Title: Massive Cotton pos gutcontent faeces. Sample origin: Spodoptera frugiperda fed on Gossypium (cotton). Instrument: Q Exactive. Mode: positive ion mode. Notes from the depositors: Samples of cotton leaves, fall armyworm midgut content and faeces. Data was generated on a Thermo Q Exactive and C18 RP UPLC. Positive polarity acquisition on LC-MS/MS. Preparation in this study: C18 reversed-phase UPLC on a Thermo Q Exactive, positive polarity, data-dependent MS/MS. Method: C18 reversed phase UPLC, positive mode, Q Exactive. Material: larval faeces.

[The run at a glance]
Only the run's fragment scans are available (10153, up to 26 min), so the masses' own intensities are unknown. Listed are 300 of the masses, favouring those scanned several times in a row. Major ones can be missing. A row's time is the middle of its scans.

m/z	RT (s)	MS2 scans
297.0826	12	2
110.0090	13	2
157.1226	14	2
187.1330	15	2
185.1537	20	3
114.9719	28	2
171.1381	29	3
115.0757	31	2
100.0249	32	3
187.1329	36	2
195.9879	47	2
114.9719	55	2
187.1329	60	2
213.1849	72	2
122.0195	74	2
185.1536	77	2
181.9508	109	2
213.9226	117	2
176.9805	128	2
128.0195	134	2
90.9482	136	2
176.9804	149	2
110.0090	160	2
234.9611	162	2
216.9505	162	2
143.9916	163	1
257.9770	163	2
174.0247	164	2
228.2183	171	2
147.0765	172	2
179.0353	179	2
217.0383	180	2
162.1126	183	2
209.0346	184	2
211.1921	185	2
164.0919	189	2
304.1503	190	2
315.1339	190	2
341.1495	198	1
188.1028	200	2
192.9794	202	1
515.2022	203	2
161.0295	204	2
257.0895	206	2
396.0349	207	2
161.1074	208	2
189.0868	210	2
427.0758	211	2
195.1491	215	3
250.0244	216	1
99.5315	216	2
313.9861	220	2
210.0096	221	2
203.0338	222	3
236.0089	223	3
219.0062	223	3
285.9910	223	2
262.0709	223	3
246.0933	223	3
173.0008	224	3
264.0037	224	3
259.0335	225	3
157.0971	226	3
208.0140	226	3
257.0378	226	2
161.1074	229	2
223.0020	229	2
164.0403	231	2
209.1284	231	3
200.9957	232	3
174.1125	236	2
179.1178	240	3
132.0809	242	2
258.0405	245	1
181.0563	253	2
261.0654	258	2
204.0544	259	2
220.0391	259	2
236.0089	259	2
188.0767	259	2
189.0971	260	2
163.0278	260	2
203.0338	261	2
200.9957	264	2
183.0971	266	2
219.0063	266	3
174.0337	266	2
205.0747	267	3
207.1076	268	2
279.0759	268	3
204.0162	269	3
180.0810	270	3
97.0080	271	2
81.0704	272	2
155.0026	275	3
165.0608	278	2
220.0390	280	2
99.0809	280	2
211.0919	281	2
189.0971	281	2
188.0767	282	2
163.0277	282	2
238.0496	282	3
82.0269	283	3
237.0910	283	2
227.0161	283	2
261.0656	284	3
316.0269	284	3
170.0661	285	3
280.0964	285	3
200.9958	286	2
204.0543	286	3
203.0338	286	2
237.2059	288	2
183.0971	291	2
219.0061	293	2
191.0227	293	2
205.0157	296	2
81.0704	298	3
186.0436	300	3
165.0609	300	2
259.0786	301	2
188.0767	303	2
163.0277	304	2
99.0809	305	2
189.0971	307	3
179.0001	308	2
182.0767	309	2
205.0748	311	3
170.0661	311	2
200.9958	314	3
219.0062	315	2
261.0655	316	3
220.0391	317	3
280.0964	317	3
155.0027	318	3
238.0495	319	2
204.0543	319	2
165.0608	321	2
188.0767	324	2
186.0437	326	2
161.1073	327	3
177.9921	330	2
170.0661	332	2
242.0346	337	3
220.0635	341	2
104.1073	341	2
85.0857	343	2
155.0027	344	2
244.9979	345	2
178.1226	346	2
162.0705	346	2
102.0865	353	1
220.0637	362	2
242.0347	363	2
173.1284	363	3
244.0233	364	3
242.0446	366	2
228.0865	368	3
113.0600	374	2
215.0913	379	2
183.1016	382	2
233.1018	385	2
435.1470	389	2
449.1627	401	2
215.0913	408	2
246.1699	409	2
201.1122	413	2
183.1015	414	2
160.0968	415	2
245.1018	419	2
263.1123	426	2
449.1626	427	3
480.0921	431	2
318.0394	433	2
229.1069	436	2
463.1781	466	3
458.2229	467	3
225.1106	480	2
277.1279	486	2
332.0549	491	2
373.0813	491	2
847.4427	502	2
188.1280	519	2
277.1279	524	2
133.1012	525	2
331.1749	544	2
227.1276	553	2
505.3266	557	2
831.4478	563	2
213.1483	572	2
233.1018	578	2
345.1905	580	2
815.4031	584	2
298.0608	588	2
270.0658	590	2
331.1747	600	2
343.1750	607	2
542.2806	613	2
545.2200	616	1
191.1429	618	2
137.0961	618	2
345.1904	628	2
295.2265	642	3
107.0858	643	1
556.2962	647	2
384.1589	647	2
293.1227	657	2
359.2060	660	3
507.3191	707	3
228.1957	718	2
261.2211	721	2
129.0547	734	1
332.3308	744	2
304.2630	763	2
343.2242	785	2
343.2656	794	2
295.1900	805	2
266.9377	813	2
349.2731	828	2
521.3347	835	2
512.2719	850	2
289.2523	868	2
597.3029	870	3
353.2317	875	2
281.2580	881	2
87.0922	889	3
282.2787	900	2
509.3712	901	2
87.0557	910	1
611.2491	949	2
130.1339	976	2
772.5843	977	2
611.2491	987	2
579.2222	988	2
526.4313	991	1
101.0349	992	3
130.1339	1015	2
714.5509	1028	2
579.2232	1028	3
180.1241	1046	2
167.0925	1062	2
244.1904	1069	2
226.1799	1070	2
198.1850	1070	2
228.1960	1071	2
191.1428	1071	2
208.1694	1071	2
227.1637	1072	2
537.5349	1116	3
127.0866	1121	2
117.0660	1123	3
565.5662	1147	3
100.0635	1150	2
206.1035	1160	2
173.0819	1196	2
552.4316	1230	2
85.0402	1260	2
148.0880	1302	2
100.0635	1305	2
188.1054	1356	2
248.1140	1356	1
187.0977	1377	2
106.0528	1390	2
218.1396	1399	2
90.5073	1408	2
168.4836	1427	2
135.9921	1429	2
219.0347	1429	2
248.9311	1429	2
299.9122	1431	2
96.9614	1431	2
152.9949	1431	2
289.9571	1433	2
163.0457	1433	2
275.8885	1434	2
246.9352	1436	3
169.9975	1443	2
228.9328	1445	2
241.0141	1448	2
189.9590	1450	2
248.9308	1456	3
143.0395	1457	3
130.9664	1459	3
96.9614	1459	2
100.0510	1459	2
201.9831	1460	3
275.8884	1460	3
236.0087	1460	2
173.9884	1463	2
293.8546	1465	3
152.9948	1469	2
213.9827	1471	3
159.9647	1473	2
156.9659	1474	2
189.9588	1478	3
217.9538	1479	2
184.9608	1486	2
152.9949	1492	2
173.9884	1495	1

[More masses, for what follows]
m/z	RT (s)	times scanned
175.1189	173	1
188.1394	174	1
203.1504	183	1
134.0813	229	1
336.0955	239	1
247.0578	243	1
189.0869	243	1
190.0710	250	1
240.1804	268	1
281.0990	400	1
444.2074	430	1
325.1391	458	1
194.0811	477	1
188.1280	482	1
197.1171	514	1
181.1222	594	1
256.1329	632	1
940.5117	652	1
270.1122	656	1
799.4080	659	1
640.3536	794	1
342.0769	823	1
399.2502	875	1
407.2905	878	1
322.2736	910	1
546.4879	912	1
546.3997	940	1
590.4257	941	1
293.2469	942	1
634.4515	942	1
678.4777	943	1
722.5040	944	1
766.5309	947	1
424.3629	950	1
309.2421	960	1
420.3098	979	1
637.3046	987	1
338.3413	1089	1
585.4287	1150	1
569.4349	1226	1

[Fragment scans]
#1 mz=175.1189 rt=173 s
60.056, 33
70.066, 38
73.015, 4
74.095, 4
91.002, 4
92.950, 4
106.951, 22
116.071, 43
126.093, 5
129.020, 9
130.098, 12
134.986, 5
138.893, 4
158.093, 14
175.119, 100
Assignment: Tentative: Arginine (C6H14N4O2, [M+H]+), C(CCN=C(N)N)C(N)C(=O)O, or a close isomer. (Organic acids and derivatives > Carboxylic acids and derivatives).
Annotated peaks: 70.066 = C4H8N+ | 116.071 = C5H10NO2+ (loss of CH5N3) | 130.098 = C5H12N3O+ (loss of CH3NO) | 158.093 = C6H12N3O2+ (loss of NH3) | 175.119 = precursor

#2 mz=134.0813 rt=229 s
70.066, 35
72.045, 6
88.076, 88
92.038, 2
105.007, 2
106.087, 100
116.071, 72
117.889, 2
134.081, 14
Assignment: Level 2: N,N-Bis(2-hydroxyethyl)formamide | C5H11NO3 | [M+H]+ | O=CN(CCO)CCO.
Annotated peaks: 70.066 = C4H8N+ (loss of CH2O2 + H2O) | 72.045 = C3H6NO+ (loss of C2H6O2) | 88.076 = C4H10NO+ (loss of CH2O2) | 106.087 = C4H12NO2+ (loss of CO) | 116.071 = C5H10NO2+ (loss of H2O) | 134.081 = precursor

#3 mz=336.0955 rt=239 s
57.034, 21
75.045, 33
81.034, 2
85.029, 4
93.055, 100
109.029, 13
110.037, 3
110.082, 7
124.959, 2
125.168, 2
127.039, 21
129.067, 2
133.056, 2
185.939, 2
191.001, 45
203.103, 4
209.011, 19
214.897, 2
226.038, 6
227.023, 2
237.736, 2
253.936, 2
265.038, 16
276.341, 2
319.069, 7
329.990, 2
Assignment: Tentatively O=S(=O)(O)CC1OC(OCC(O)CO)C(O)C(O)C1O or a related isomer (C9H18O10S, [M+NH4]+). Class: Glycerolipids.
Annotated peaks: 57.034 = C3H5O+ | 75.045 = C3H7O2+ | 85.029 = C4H5O2+ | 93.055 = C3H9O3+ | 109.029 = C6H5O2+ | 127.039 = C6H7O3+ | 191.001 = C6H7O5S+ | 209.011 = C6H9O6S+ | 226.038 = C6H12NO6S+ | 265.038 = C9H13O7S+ | 319.069 = C9H19O10S+ (loss of NH3)

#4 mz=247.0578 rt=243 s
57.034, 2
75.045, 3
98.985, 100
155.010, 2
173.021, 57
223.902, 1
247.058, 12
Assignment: [M+H]+ of C6H15O8P, probably glycero-3-phospho-(1'-glycerol), O=P(O)(OCC(O)CO)OCC(O)CO.
Chance of each structure for C6H15O8P [M+H]+: glycero-3-phospho-(1'-glycerol), O=P(O)(OCC(O)CO)OCC(O)CO (0.72) | O=P(O)(OCC(O)CO)OC(CO)CO (0.04) | something else (0.24)
Annotated peaks: 98.985 = H4O4P+ | 173.021 = C3H10O6P+ (loss of C3H6O2) | 247.058 = precursor

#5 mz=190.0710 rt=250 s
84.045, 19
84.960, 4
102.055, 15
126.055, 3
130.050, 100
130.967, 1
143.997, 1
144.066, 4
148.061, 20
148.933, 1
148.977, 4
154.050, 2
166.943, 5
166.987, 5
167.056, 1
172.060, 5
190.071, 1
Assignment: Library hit: N-acetyl-dl-glutamic acid; C7H11NO5; [M+H]+; C(=O)(O)CCC(N=C(C)O)C(=O)O. Class: Organic acids and derivatives / Carboxylic acids and derivatives.
Annotated peaks: 84.045 = C4H6NO+ | 102.055 = C4H8NO2+ (loss of C3H4O3) | 130.050 = C5H8NO3+ from *CC(N=C(C)O)C(=O)O | 144.066 = C6H10NO3+ (loss of CH2O2) | 148.061 = C5H10NO4+ (loss of C2H2O) | 172.060 = C7H10NO4+ (loss of H2O) | 190.071 = precursor

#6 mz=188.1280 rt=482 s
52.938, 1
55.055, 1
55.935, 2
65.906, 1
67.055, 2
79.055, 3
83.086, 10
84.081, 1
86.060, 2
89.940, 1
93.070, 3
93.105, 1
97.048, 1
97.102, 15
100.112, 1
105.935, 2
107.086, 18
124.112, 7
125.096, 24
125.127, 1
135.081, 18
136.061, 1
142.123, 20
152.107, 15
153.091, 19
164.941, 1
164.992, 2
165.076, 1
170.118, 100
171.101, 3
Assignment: Tentatively 9-amino-9-oxononanoic acid, NC(=O)CCCCCCCC(=O)O (C9H17NO3, [M+H]+). Class: Fatty Acyls.
Chance of each structure for C9H17NO3 [M+H]+: 9-amino-9-oxononanoic acid, NC(=O)CCCCCCCC(=O)O (0.52) | 8-amino-7-oxononanoic acid, CC(N)C(=O)CCCCCC(=O)O (0.07) | 8-amino-2-methyl-8-oxooctanoic acid, CC(CCCCCC(N)=O)C(=O)O (0.05) | something else (0.36)
Annotated peaks: 83.086 = C6H11+ | 97.102 = C7H13+ (loss of C2H5NO3) | 107.086 = C8H11+ | 124.112 = C8H14N+ (loss of CH2O2 + H2O) | 125.096 = C8H13O+ (loss of CH5NO2) | 135.081 = C9H11O+ (loss of 2 H2O + NH3) | 142.123 = C8H16NO+ (loss of CH2O2) | 152.107 = C9H14NO+ (loss of 2 H2O) | 153.091 = C9H13O2+ (loss of H2O + NH3) | 170.118 = C9H16NO2+ (loss of H2O)

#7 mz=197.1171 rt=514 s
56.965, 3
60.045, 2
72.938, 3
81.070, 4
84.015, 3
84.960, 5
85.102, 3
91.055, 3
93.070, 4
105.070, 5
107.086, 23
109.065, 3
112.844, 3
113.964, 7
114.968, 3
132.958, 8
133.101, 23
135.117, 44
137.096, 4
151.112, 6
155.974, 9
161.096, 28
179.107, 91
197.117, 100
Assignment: Putatively Loliolide (C11H16O3, [M+H]+): CC1(C)CC(O)CC2(C)OC(=O)C=C12. (Benzofurans).
Annotated peaks: 81.070 = C6H9+ | 91.055 = C7H7+ | 93.070 = C7H9+ | 105.070 = C8H9+ (loss of C3H8O3) | 107.086 = C8H11+ (loss of C3H6O3) | 109.065 = C7H9O+ (loss of C4H8O2) | 133.101 = C10H13+ (loss of CH2O2 + H2O) | 135.117 = C10H15+ (loss of CH2O3) | 137.096 = C9H13O+ (loss of C2H4O2) | 151.112 = C10H15O+ (loss of CH2O2) | 161.096 = C11H13O+ (loss of 2 H2O) | 179.107 = C11H15O2+ (loss of H2O) | 197.117 = precursor

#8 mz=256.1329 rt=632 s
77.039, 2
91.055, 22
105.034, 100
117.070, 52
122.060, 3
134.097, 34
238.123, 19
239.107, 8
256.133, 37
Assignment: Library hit: N-Benzoyl-L-phenylalaninol; C16H17NO2; [M+H]+; O=C(NC(CO)Cc1ccccc1)c1ccccc1. Compound class: Benzenoids / Benzene and substituted derivatives.
Annotated peaks: 91.055 = C7H7+ benzyl/tropylium | 105.034 = C7H5O+ benzoyl | 117.070 = C9H9+ | 122.060 = C7H8NO+ from *NC(=O)c1ccccc1 | 134.097 = C9H12N+ | 238.123 = C16H16NO+ (loss of H2O) | 239.107 = C16H15O2+ (loss of NH3) | 256.133 = precursor

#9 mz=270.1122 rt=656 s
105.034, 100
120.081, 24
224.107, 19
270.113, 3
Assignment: [M+H]+ of C16H15NO3, probably N-Benzoyl-l-phenylalanine, O=C(NC(Cc1ccccc1)C(=O)O)c1ccccc1. Class: Carboxylic acids and derivatives.
Chance of each structure for C16H15NO3 [M+H]+: N-Benzoyl-l-phenylalanine, O=C(NC(Cc1ccccc1)C(=O)O)c1ccccc1 (0.86) | something else (0.14)
Annotated peaks: 105.034 = C7H5O+ benzoyl | 120.081 = C8H10N+ phenylalanine immonium | 224.107 = C15H14NO+ (loss of CH2O2) | 270.113 = precursor

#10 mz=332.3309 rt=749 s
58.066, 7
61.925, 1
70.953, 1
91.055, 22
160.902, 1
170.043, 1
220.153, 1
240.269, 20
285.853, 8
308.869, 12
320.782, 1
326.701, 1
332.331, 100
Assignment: Benzyl-dimethyl-tetradecylammonium, CCCCCCCCCCCCCC[N+](C)(C)Cc1ccccc1 or a close isomer (C23H42N, [M]+). Class: Benzene and substituted derivatives.
Annotated peaks: 58.066 = C3H8N+ | 91.055 = C7H7+ | 240.269 = C16H34N+ (loss of C7H8) | 332.331 = precursor

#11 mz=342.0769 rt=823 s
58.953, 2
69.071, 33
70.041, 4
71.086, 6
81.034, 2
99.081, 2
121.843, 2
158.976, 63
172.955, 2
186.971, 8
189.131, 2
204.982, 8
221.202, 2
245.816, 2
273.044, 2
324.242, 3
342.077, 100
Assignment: [M+H]+ of Propiconazole (C15H17Cl2N3O2); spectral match. CCCC1COC(Cn2cncn2)(c2ccc(Cl)cc2Cl)O1. (Benzenoids > Benzene and substituted derivatives).
Annotated peaks: 69.071 = C5H9+ | 158.976 = C7H5Cl2+ | 172.955 = C7H3Cl2O+ | 186.971 = C8H5Cl2O+ | 204.982 = C8H7Cl2O2+ | 273.044 = C13H15Cl2O2+ from *CC1(c2ccc(Cl)cc2Cl)OCC(CCC)O1 | 342.077 = precursor

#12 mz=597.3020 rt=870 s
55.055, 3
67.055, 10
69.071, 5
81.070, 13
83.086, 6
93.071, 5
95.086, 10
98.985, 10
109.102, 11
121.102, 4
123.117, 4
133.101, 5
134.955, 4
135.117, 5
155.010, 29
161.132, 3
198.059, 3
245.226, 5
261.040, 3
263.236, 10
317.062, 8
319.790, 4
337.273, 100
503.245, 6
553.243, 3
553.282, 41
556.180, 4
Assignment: Tentatively the lipid LPI 18:2 (C27H49O12P, [M+H]+).
Annotated peaks: 67.055 = C5H7+ | 69.071 = C5H9+ | 81.070 = C6H9+ | 83.086 = C6H11+ | 93.071 = C7H9+ | 95.086 = C7H11+ | 98.985 = H4O4P+ | 109.102 = C8H13+ | 123.117 = C9H15+ | 133.101 = C10H13+ | 135.117 = C10H15+ | 155.010 = C3H8O5P+ | 337.273 = C21H37O3+

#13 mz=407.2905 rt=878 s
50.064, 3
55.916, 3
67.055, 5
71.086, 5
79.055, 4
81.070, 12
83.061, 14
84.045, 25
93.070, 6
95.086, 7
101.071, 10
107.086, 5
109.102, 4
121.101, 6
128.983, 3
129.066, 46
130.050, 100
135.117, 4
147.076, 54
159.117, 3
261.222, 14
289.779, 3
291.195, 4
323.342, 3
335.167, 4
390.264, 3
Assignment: Level 3: C23H38N2O4 | [M+H]+ | FA 18:3 amide of glutamine or isomer. Belongs to N-acyl amide.
Annotated peaks: 79.055 = C6H7+ | 81.070 = C6H9+ | 83.061 = C4H7N2+ | 84.045 = C4H6NO+ | 93.070 = C7H9+ | 95.086 = C7H11+ | 101.071 = C4H9N2O+ | 107.086 = C8H11+ | 109.102 = C8H13+ | 121.101 = C9H13+ | 129.066 = C5H9N2O2+ | 130.050 = C5H8NO3+ | 135.117 = C10H15+ | 147.076 = C5H11N2O3+ | 159.117 = C12H15+ | 261.222 = C18H29O+

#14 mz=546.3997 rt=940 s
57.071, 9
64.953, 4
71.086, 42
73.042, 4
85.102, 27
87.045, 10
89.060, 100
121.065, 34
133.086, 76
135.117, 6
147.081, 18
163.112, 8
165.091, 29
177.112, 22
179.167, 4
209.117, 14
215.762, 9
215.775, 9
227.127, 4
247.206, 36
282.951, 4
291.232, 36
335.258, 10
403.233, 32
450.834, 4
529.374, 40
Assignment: Tentatively CCCCCCCCCc1ccc(OCCOCCOCCOCCOCCOCCOCCO)cc1 (C29H52O8, [M+NH4]+). Class: Phenol ethers.
Chance of each structure for C29H52O8 [M+NH4]+: CCCCCCCCCc1ccc(OCCOCCOCCOCCOCCOCCOCCO)cc1 (0.55) | CCCCCCC(C)(C)c1ccc(OCCOCCOCCOCCOCCOCCOCCO)cc1 (0.09) | CCC(C)CCC(CC)c1ccc(OCCOCCOCCOCCOCCOCCOCCO)cc1 (0.04) | something else (0.32)
Annotated peaks: 57.071 = C4H9+ | 71.086 = C5H11+ | 85.102 = C6H13+ | 87.045 = C4H7O2+ | 121.065 = C8H9O+ | 135.117 = C10H15+ | 147.081 = C10H11O+ | 163.112 = C11H15O+ | 165.091 = C10H13O2+ | 209.117 = C12H17O3+ | 247.206 = C17H27O+ | 291.232 = C19H31O2+ | 403.233 = C20H35O8+ | 529.374 = C29H53O8+ (loss of NH3)

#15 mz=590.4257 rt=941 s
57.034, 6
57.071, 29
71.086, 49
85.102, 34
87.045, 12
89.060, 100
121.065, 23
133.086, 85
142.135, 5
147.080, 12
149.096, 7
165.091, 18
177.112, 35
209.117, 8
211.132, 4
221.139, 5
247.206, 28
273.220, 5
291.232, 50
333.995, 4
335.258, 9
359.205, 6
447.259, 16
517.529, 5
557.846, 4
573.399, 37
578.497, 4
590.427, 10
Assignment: Tentatively CCCCCCCCCc1ccc(OCCOCCOCCOCCOCCOCCOCCOCCO)cc1 or a related isomer (C31H56O9, [M+NH4]+). Class: Phenol ethers.
Chance of each structure for C31H56O9 [M+NH4]+: CCCCCCCCCc1ccc(OCCOCCOCCOCCOCCOCCOCCOCCO)cc1 (0.42) | CCCCCCC(C)(C)c1ccc(OCCOCCOCCOCCOCCOCCOCCOCCO)cc1 (0.07) | CCC(C)CCC(CC)c1ccc(OCCOCCOCCOCCOCCOCCOCCOCCO)cc1 (0.03) | something else (0.48)
Annotated peaks: 57.034 = C3H5O+ | 57.071 = C4H9+ | 71.086 = C5H11+ | 85.102 = C6H13+ | 87.045 = C4H7O2+ | 121.065 = C8H9O+ | 147.080 = C10H11O+ | 149.096 = C10H13O+ | 165.091 = C10H13O2+ | 209.117 = C12H17O3+ | 247.206 = C17H27O+ | 291.232 = C19H31O2+ | 447.259 = C22H39O9+ | 590.427 = precursor

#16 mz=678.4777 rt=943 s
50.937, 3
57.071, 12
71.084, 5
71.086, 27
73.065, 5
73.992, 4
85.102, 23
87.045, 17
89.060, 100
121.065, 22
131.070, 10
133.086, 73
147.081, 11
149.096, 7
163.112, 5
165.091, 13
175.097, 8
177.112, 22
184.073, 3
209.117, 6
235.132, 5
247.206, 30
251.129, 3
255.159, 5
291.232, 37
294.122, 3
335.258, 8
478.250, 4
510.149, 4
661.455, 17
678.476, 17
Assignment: Tentatively CCCCCCCCCc1ccc(OCCOCCOCCOCCOCCOCCOCCOCCOCCOCCO)cc1 or a related isomer (C35H64O11, [M+NH4]+).
Chance of each structure for C35H64O11 [M+NH4]+: CCCCCCCCCc1ccc(OCCOCCOCCOCCOCCOCCOCCOCCOCCOCCO)cc1 (0.14) | CCCCCCC(C)(C)c1ccc(OCCOCCOCCOCCOCCOCCOCCOCCOCCOCCO)cc1 (0.14) | CC(C)CC(C)CC(C)c1ccc(OCCOCCOCCOCCOCCOCCOCCOCCOCCOCCO)cc1 (0.06) | something else (0.66)
Annotated peaks: 57.071 = C4H9+ | 71.086 = C5H11+ | 73.065 = C4H9O+ | 85.102 = C6H13+ | 87.045 = C4H7O2+ | 89.060 = C4H9O2+ | 121.065 = C8H9O+ | 131.070 = C6H11O3+ | 133.086 = C6H13O3+ | 147.081 = C10H11O+ | 149.096 = C10H13O+ | 163.112 = C11H15O+ | 165.091 = C10H13O2+ | 175.097 = C8H15O4+ | 177.112 = C8H17O4+ | 247.206 = C17H27O+ | 291.232 = C19H31O2+ | 661.455 = C35H65O11+ (loss of NH3) | 678.476 = precursor

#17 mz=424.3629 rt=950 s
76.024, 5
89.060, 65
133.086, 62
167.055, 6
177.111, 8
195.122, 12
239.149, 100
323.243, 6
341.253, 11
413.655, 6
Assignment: Likely Laureth-5, CCCCCCCCCCCCOCCOCCOCCOCCOCCO or a close isomer (C22H46O6, [M+NH4]+). Class: Organooxygen compounds.
Chance of each structure for C22H46O6 [M+NH4]+: Laureth-5, CCCCCCCCCCCCOCCOCCOCCOCCOCCO (0.48) | CCCCCCCCCCC(C)OCCOCCOCCOCCOCCO (0.17) | CCCCCCCCCC(CC)OCCOCCOCCOCCOCCO (0.09) | CCCCCCCC(CCCC)OCCOCCOCCOCCOCCO (0.04) | something else (0.22)
Annotated peaks: 167.055 = C5H11O6+ | 239.149 = C10H23O6+ | 323.243 = C16H35O6+

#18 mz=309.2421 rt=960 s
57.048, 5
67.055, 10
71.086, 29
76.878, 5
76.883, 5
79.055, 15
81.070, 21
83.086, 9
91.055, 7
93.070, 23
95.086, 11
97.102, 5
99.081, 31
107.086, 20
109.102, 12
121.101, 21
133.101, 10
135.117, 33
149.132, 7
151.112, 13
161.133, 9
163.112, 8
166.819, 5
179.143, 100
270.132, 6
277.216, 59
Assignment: Tentatively the lipid FA 18:3;O methyl ester (C19H32O3, [M+H]+).
Annotated peaks: 67.055 = C5H7+ | 71.086 = C5H11+ | 79.055 = C6H7+ | 81.070 = C6H9+ | 83.086 = C6H11+ | 91.055 = C7H7+ | 93.070 = C7H9+ | 95.086 = C7H11+ | 97.102 = C7H13+ | 99.081 = C6H11O+ | 107.086 = C8H11+ | 109.102 = C8H13+ | 121.101 = C9H13+ | 133.101 = C10H13+ | 135.117 = C10H15+ | 149.132 = C11H17+ | 151.112 = C10H15O+ | 161.133 = C12H17+ | 163.112 = C11H15O+ | 179.143 = C12H19O+ | 277.216 = C18H29O2+ (loss of CH4O)

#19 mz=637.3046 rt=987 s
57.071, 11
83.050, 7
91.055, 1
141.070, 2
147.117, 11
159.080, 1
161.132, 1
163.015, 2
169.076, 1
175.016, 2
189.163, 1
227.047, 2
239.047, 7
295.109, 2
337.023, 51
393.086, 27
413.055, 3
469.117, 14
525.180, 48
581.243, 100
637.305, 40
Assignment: Tentatively CC(C)(C)c1ccc(OP2(=O)OCC3(CO2)COP(=O)(Oc2ccc(C(C)(C)C)cc2C(C)(C)C)OC3)c(C(C)(C)C)c1 (C33H50O8P2, [M+H]+). Class: Organic phosphoric acids and derivatives.
Chance of each structure for C33H50O8P2 [M+H]+: CC(C)(C)c1ccc(OP2(=O)OCC3(CO2)COP(=O)(Oc2ccc(C(C)(C)C)cc2C(C)(C)C)OC3)c(C(C)(C)C)c1 (0.65) | something else (0.35)
Annotated peaks: 57.071 = C4H9+ | 83.050 = C5H7O+ | 147.117 = C11H15+ | 239.047 = C11H12O4P+ | 337.023 = C11H15O8P2+ | 393.086 = C15H23O8P2+ | 469.117 = C21H27O8P2+ | 525.180 = C25H35O8P2+ | 581.243 = C29H43O8P2+ (loss of C4H8) | 637.305 = precursor

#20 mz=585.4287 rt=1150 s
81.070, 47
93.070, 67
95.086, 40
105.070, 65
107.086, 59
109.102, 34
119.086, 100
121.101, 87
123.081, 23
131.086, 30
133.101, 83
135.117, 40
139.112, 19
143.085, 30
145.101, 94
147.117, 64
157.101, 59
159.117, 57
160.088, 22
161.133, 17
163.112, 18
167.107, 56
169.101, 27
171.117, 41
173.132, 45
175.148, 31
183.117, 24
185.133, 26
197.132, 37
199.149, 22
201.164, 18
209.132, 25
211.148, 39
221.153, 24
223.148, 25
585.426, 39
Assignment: Formula C40H56O3, ion [M+H]+. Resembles Antheraxanthin (CC(C=CC=C(C)C=CC1=C(C)CC(O)CC1(C)C)=CC=CC=C(C)C=CC=C(C)C=CC12OC1(C)CC(O)CC2(C)C) but not peak for peak; possibly an isomer. Compound class: Lipids and lipid-like molecules > Prenol lipids.
Annotated peaks: 93.070 = C7H9+ | 95.086 = C7H11+ | 105.070 = C8H9+ | 107.086 = C8H11+ | 109.102 = C8H13+ | 119.086 = C9H11+ | 121.101 = C9H13+ | 123.081 = C8H11O+ | 131.086 = C10H11+ | 133.101 = C10H13+ | 135.117 = C10H15+ | 143.085 = C11H11+ | 145.101 = C11H13+ | 147.117 = C11H15+ | 157.101 = C12H13+ | 159.117 = C12H15+ | 161.133 = C12H17+ | 163.112 = C11H15O+ | 169.101 = C13H13+ | 171.117 = C13H15+ | 173.132 = C13H17+ | 175.148 = C13H19+ | 183.117 = C14H15+ | 185.133 = C14H17+ | 197.132 = C15H17+ | 199.149 = C15H19+ | 201.164 = C15H21+ | 209.132 = C16H17+ | 211.148 = C16H19+ | 223.148 = C17H19+ | 585.426 = precursor

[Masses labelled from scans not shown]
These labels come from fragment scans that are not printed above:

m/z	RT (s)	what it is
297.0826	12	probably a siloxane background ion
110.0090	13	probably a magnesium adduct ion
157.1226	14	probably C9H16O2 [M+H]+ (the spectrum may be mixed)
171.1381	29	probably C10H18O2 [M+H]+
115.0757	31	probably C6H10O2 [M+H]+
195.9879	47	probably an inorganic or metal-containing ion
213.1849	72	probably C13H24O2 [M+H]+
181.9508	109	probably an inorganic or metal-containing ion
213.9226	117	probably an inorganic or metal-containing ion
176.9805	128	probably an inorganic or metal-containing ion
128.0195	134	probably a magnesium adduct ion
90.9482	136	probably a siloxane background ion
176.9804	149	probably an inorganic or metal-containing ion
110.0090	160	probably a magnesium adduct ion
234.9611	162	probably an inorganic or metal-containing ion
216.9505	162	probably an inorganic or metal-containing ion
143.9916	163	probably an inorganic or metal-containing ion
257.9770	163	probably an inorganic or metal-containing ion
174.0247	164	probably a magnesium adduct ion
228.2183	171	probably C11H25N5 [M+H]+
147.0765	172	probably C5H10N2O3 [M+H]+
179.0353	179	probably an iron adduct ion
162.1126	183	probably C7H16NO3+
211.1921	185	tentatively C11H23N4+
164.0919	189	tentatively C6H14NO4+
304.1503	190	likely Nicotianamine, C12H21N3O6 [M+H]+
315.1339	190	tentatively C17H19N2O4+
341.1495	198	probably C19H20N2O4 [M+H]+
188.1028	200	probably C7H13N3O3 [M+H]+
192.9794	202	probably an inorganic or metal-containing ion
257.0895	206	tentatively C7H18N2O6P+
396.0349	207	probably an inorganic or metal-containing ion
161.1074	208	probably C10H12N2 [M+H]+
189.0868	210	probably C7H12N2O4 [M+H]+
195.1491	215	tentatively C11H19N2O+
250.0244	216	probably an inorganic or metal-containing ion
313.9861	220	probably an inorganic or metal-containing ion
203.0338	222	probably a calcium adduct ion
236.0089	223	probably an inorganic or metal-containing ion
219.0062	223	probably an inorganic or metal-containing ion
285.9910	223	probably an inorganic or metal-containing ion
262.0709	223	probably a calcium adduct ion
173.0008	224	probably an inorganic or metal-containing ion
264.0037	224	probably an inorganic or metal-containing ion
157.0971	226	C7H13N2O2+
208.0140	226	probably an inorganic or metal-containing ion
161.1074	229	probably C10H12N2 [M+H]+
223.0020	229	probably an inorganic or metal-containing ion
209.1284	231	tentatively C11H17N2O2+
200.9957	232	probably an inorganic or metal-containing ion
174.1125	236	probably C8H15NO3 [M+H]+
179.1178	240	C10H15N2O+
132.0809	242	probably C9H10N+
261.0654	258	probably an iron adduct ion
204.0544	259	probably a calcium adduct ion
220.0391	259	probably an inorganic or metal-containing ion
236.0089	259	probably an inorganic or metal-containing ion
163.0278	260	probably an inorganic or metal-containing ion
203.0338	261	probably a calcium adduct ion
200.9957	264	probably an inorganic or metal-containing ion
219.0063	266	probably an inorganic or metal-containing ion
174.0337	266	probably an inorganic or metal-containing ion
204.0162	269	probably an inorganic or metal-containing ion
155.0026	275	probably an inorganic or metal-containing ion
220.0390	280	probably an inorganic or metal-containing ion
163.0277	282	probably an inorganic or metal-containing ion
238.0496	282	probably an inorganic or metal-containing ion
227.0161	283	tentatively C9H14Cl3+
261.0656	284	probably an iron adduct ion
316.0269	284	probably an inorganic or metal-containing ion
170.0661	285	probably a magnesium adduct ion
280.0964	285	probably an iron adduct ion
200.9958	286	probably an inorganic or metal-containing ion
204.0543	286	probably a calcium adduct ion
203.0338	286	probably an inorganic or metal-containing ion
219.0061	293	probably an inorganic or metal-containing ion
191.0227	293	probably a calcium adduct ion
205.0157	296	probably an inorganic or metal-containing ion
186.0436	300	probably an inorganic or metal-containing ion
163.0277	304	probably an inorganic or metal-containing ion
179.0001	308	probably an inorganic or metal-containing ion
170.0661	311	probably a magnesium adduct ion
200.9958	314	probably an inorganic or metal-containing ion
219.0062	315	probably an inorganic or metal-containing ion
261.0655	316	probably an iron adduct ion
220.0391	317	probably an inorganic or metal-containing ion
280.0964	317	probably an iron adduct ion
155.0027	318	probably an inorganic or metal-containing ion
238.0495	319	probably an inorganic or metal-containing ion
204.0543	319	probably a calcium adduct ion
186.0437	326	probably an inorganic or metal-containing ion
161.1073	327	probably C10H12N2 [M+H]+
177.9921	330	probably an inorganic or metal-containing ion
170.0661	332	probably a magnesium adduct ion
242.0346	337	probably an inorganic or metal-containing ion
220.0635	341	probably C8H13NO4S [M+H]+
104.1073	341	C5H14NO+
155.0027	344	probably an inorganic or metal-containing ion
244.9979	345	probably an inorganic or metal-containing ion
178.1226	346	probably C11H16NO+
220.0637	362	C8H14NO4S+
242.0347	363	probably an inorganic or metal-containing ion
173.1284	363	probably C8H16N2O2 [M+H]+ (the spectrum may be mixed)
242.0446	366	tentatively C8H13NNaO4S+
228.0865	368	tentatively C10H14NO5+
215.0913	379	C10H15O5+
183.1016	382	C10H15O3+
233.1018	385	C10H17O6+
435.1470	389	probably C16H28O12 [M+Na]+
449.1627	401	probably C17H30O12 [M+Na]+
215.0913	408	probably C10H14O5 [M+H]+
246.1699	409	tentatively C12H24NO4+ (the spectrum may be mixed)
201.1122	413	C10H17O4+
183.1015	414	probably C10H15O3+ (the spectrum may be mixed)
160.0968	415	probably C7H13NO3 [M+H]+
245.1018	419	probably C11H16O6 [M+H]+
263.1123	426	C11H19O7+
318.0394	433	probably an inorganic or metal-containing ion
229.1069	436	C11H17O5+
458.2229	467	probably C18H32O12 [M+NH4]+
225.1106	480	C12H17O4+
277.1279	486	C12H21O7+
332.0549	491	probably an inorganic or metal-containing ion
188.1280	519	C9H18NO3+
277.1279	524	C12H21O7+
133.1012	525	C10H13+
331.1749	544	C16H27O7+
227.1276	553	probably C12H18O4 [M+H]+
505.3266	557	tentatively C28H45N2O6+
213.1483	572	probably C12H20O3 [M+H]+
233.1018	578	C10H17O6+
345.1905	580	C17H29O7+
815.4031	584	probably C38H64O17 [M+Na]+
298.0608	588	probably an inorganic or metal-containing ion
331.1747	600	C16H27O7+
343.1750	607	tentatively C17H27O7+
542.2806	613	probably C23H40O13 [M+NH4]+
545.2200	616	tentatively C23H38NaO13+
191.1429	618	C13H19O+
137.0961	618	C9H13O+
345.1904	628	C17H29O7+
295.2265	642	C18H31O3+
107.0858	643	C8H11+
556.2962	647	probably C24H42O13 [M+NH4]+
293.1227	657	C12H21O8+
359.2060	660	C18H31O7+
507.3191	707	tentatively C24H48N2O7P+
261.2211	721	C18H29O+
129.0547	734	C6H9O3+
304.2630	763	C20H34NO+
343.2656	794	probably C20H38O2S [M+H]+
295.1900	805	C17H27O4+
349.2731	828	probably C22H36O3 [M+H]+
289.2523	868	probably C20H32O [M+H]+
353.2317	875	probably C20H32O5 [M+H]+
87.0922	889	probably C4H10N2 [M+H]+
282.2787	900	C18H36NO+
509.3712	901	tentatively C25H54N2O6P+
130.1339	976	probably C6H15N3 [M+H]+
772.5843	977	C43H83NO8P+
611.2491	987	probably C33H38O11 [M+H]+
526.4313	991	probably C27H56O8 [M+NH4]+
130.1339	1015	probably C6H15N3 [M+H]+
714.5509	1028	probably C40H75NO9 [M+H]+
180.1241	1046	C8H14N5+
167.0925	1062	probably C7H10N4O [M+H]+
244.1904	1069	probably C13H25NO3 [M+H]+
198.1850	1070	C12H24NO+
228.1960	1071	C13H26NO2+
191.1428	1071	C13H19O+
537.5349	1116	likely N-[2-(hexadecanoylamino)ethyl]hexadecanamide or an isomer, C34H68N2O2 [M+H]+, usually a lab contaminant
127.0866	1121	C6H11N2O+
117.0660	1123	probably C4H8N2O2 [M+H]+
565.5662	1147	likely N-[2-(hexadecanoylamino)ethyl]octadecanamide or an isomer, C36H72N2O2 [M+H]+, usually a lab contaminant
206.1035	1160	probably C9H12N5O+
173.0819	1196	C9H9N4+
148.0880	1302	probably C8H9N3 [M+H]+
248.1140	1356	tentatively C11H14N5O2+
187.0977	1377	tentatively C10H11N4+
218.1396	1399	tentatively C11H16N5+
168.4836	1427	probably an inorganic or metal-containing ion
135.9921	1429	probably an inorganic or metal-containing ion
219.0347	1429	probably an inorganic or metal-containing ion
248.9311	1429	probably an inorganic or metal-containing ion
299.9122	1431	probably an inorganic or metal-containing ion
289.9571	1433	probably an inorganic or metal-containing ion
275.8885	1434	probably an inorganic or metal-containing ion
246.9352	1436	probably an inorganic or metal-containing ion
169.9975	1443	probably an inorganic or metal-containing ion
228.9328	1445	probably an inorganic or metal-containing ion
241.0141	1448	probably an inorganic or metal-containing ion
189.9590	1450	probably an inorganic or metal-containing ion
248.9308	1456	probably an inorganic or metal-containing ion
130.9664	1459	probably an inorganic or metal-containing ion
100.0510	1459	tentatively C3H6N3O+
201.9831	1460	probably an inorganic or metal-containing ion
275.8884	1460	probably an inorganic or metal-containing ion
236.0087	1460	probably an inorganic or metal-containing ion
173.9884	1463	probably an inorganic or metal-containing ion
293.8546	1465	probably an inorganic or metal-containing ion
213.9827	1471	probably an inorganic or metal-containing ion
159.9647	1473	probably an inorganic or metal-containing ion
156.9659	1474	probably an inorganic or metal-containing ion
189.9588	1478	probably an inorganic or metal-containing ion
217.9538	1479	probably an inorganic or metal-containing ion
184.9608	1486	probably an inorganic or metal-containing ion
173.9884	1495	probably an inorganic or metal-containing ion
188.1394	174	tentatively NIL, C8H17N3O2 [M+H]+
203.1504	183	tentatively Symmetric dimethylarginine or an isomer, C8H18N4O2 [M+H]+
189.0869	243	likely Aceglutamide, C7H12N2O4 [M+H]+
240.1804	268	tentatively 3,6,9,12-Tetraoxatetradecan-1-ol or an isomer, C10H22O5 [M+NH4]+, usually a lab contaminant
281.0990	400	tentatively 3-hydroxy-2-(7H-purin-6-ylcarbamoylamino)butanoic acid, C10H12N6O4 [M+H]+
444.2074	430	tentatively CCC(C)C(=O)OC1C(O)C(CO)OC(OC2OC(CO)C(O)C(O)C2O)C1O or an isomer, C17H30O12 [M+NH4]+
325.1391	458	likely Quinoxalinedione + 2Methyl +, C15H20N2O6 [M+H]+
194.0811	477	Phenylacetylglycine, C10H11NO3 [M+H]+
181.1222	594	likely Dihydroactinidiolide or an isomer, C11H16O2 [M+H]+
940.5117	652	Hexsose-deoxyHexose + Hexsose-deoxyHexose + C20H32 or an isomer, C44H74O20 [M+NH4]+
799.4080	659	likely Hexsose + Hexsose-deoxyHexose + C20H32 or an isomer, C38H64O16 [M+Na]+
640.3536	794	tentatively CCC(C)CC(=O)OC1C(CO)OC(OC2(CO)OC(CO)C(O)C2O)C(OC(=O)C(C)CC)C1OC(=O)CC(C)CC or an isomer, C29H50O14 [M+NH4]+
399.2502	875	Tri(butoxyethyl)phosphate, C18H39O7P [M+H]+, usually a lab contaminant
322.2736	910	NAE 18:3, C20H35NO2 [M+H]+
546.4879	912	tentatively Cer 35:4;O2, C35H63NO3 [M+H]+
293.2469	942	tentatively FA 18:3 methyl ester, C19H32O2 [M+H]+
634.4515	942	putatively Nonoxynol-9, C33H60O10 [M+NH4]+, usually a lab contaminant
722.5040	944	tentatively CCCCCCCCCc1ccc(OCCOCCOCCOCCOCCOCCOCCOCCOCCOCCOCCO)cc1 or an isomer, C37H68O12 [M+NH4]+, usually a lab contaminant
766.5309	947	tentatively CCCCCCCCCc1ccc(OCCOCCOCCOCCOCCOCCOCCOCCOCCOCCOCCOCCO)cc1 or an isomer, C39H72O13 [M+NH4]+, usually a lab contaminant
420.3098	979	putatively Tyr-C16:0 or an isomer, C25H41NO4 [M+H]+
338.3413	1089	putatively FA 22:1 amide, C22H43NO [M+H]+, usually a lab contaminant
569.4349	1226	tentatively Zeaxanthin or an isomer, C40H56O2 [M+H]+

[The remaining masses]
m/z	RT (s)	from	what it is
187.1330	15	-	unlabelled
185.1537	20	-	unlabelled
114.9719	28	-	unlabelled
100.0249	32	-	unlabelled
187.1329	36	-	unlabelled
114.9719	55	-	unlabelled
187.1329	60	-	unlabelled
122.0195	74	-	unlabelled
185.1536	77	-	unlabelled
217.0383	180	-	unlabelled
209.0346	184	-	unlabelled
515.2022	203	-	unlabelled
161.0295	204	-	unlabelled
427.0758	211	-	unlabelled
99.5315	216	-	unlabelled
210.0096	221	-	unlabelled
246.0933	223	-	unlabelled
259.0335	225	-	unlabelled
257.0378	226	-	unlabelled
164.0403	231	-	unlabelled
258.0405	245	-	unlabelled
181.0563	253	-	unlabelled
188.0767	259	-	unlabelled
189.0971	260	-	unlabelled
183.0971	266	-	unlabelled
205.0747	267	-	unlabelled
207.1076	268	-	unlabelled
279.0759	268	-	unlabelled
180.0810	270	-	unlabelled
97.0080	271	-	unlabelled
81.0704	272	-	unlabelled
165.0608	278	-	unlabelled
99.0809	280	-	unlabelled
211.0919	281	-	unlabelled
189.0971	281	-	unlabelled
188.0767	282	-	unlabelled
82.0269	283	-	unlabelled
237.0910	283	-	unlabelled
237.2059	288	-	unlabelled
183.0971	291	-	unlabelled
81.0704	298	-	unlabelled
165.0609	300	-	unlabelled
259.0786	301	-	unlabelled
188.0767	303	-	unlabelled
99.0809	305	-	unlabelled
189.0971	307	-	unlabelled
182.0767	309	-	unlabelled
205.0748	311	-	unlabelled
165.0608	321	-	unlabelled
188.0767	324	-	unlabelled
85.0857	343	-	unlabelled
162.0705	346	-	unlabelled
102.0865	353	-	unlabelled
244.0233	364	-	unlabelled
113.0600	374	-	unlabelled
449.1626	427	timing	probably [M+Na]+ of the molecule that gives 444.2074 (C17H30O12)
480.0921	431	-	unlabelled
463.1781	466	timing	probably [M+Na]+ of the molecule that gives 458.2229 (C18H32O12)
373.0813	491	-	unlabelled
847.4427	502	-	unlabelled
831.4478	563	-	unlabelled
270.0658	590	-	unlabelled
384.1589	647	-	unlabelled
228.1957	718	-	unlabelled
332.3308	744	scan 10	Benzyl-dimethyl-tetradecylammonium or an isomer, C23H42N [M]+, usually a lab contaminant
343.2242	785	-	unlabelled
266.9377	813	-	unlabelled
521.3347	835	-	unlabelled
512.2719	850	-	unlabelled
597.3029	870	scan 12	tentatively LPI 18:2, C27H49O12P [M+H]+
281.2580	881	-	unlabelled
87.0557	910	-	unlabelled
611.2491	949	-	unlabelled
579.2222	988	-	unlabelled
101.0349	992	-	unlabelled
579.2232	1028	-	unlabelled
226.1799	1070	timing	probably [M+H-H2O]+ of the molecule that gives 244.1904 (C13H25NO3)
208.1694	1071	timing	probably [M+H-2H2O]+ of the molecule that gives 244.1904 (C13H25NO3)
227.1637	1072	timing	probably [M+H-NH3]+ of the molecule that gives 244.1904 (C13H25NO3)
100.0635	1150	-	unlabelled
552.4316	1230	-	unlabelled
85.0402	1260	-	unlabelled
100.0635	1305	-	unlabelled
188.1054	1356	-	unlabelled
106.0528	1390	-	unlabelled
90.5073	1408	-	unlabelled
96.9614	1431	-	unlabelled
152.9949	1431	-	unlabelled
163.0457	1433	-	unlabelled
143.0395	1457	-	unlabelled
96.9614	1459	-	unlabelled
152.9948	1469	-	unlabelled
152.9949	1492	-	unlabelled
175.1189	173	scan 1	tentatively Arginine or an isomer, C6H14N4O2 [M+H]+
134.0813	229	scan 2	putatively N,N-Bis(2-hydroxyethyl)formamide, C5H11NO3 [M+H]+, usually a lab contaminant
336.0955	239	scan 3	tentatively O=S(=O)(O)CC1OC(OCC(O)CO)C(O)C(O)C1O or an isomer, C9H18O10S [M+NH4]+
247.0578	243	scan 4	likely glycero-3-phospho-(1'-glycerol), C6H15O8P [M+H]+
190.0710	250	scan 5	putatively N-acetyl-dl-glutamic acid, C7H11NO5 [M+H]+
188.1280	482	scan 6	tentatively 9-amino-9-oxononanoic acid, C9H17NO3 [M+H]+
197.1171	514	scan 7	putatively Loliolide, C11H16O3 [M+H]+
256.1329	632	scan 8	putatively N-Benzoyl-L-phenylalaninol, C16H17NO2 [M+H]+
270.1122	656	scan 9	likely N-Benzoyl-l-phenylalanine, C16H15NO3 [M+H]+
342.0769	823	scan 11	putatively Propiconazole, C15H17Cl2N3O2 [M+H]+
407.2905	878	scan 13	tentatively FA 18:3 amide of glutamine or an isomer, C23H38N2O4 [M+H]+
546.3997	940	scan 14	tentatively CCCCCCCCCc1ccc(OCCOCCOCCOCCOCCOCCOCCO)cc1, C29H52O8 [M+NH4]+, usually a lab contaminant
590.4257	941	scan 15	tentatively CCCCCCCCCc1ccc(OCCOCCOCCOCCOCCOCCOCCOCCO)cc1 or an isomer, C31H56O9 [M+NH4]+, usually a lab contaminant
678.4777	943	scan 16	tentatively CCCCCCCCCc1ccc(OCCOCCOCCOCCOCCOCCOCCOCCOCCOCCO)cc1 or an isomer, C35H64O11 [M+NH4]+, usually a lab contaminant
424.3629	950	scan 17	likely Laureth-5 or an isomer, C22H46O6 [M+NH4]+, usually a lab contaminant
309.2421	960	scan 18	tentatively FA 18:3;O methyl ester, C19H32O3 [M+H]+
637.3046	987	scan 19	tentatively CC(C)(C)c1ccc(OP2(=O)OCC3(CO2)COP(=O)(Oc2ccc(C(C)(C)C)cc2C(C)(C)C)OC3)c(C(C)(C)C)c1, C33H50O8P2 [M+H]+, usually a lab contaminant
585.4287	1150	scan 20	tentatively Antheraxanthin or an isomer, C40H56O3 [M+H]+

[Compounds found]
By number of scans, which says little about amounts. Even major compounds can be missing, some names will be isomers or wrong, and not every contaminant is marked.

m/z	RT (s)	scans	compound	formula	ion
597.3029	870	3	tentatively LPI 18:2	C27H49O12P	[M+H]+
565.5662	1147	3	likely N-[2-(hexadecanoylamino)ethyl]octadecanamide or an isomer, usually a lab contaminant	C36H72N2O2	[M+H]+
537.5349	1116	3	likely N-[2-(hexadecanoylamino)ethyl]hexadecanamide or an isomer, usually a lab contaminant	C34H68N2O2	[M+H]+
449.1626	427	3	tentatively CCC(C)C(=O)OC1C(O)C(CO)OC(OC2OC(CO)C(O)C(O)C2O)C1O or an isomer	C17H30O12	probably [M+Na]+
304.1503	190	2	likely Nicotianamine	C12H21N3O6	[M+H]+
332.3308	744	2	Benzyl-dimethyl-tetradecylammonium or an isomer, usually a lab contaminant	C23H42N	[M]+
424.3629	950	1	likely Laureth-5 or an isomer, usually a lab contaminant	C22H46O6	[M+NH4]+
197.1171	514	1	putatively Loliolide	C11H16O3	[M+H]+
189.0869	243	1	likely Aceglutamide	C7H12N2O4	[M+H]+
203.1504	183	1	tentatively Symmetric dimethylarginine or an isomer	C8H18N4O2	[M+H]+
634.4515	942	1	putatively Nonoxynol-9, usually a lab contaminant	C33H60O10	[M+NH4]+
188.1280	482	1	tentatively 9-amino-9-oxononanoic acid	C9H17NO3	[M+H]+
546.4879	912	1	tentatively Cer 35:4;O2	C35H63NO3	[M+H]+
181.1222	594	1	likely Dihydroactinidiolide or an isomer	C11H16O2	[M+H]+
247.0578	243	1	likely glycero-3-phospho-(1'-glycerol)	C6H15O8P	[M+H]+
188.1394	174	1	tentatively NIL	C8H17N3O2	[M+H]+
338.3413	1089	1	putatively FA 22:1 amide, usually a lab contaminant	C22H43NO	[M+H]+
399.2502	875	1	Tri(butoxyethyl)phosphate, usually a lab contaminant	C18H39O7P	[M+H]+
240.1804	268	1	tentatively 3,6,9,12-Tetraoxatetradecan-1-ol or an isomer, usually a lab contaminant	C10H22O5	[M+NH4]+
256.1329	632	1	putatively N-Benzoyl-L-phenylalaninol	C16H17NO2	[M+H]+
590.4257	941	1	tentatively CCCCCCCCCc1ccc(OCCOCCOCCOCCOCCOCCOCCOCCO)cc1 or an isomer, usually a lab contaminant	C31H56O9	[M+NH4]+
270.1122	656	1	likely N-Benzoyl-l-phenylalanine	C16H15NO3	[M+H]+
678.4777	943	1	tentatively CCCCCCCCCc1ccc(OCCOCCOCCOCCOCCOCCOCCOCCOCCOCCO)cc1 or an isomer, usually a lab contaminant	C35H64O11	[M+NH4]+
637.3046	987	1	tentatively CC(C)(C)c1ccc(OP2(=O)OCC3(CO2)COP(=O)(Oc2ccc(C(C)(C)C)cc2C(C)(C)C)OC3)c(C(C)(C)C)c1, usually a lab contaminant	C33H50O8P2	[M+H]+
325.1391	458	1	likely Quinoxalinedione + 2Methyl +	C15H20N2O6	[M+H]+
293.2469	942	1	tentatively FA 18:3 methyl ester	C19H32O2	[M+H]+
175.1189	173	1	tentatively Arginine or an isomer	C6H14N4O2	[M+H]+
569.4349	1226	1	tentatively Zeaxanthin or an isomer	C40H56O2	[M+H]+
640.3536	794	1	tentatively CCC(C)CC(=O)OC1C(CO)OC(OC2(CO)OC(CO)C(O)C2O)C(OC(=O)C(C)CC)C1OC(=O)CC(C)CC or an isomer	C29H50O14	[M+NH4]+
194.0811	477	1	Phenylacetylglycine	C10H11NO3	[M+H]+
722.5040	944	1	tentatively CCCCCCCCCc1ccc(OCCOCCOCCOCCOCCOCCOCCOCCOCCOCCOCCO)cc1 or an isomer, usually a lab contaminant	C37H68O12	[M+NH4]+
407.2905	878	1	tentatively FA 18:3 amide of glutamine or an isomer	C23H38N2O4	[M+H]+
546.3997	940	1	tentatively CCCCCCCCCc1ccc(OCCOCCOCCOCCOCCOCCOCCO)cc1, usually a lab contaminant	C29H52O8	[M+NH4]+
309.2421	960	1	tentatively FA 18:3;O methyl ester	C19H32O3	[M+H]+
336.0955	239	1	tentatively O=S(=O)(O)CC1OC(OCC(O)CO)C(O)C(O)C1O or an isomer	C9H18O10S	[M+NH4]+
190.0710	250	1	putatively N-acetyl-dl-glutamic acid	C7H11NO5	[M+H]+
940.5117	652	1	Hexsose-deoxyHexose + Hexsose-deoxyHexose + C20H32 or an isomer	C44H74O20	[M+NH4]+
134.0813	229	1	putatively N,N-Bis(2-hydroxyethyl)formamide, usually a lab contaminant	C5H11NO3	[M+H]+
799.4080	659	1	likely Hexsose + Hexsose-deoxyHexose + C20H32 or an isomer	C38H64O16	[M+Na]+
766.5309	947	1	tentatively CCCCCCCCCc1ccc(OCCOCCOCCOCCOCCOCCOCCOCCOCCOCCOCCOCCO)cc1 or an isomer, usually a lab contaminant	C39H72O13	[M+NH4]+
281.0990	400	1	tentatively 3-hydroxy-2-(7H-purin-6-ylcarbamoylamino)butanoic acid	C10H12N6O4	[M+H]+
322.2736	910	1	NAE 18:3	C20H35NO2	[M+H]+
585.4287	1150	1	tentatively Antheraxanthin or an isomer	C40H56O3	[M+H]+
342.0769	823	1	putatively Propiconazole	C15H17Cl2N3O2	[M+H]+
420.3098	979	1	putatively Tyr-C16:0 or an isomer	C25H41NO4	[M+H]+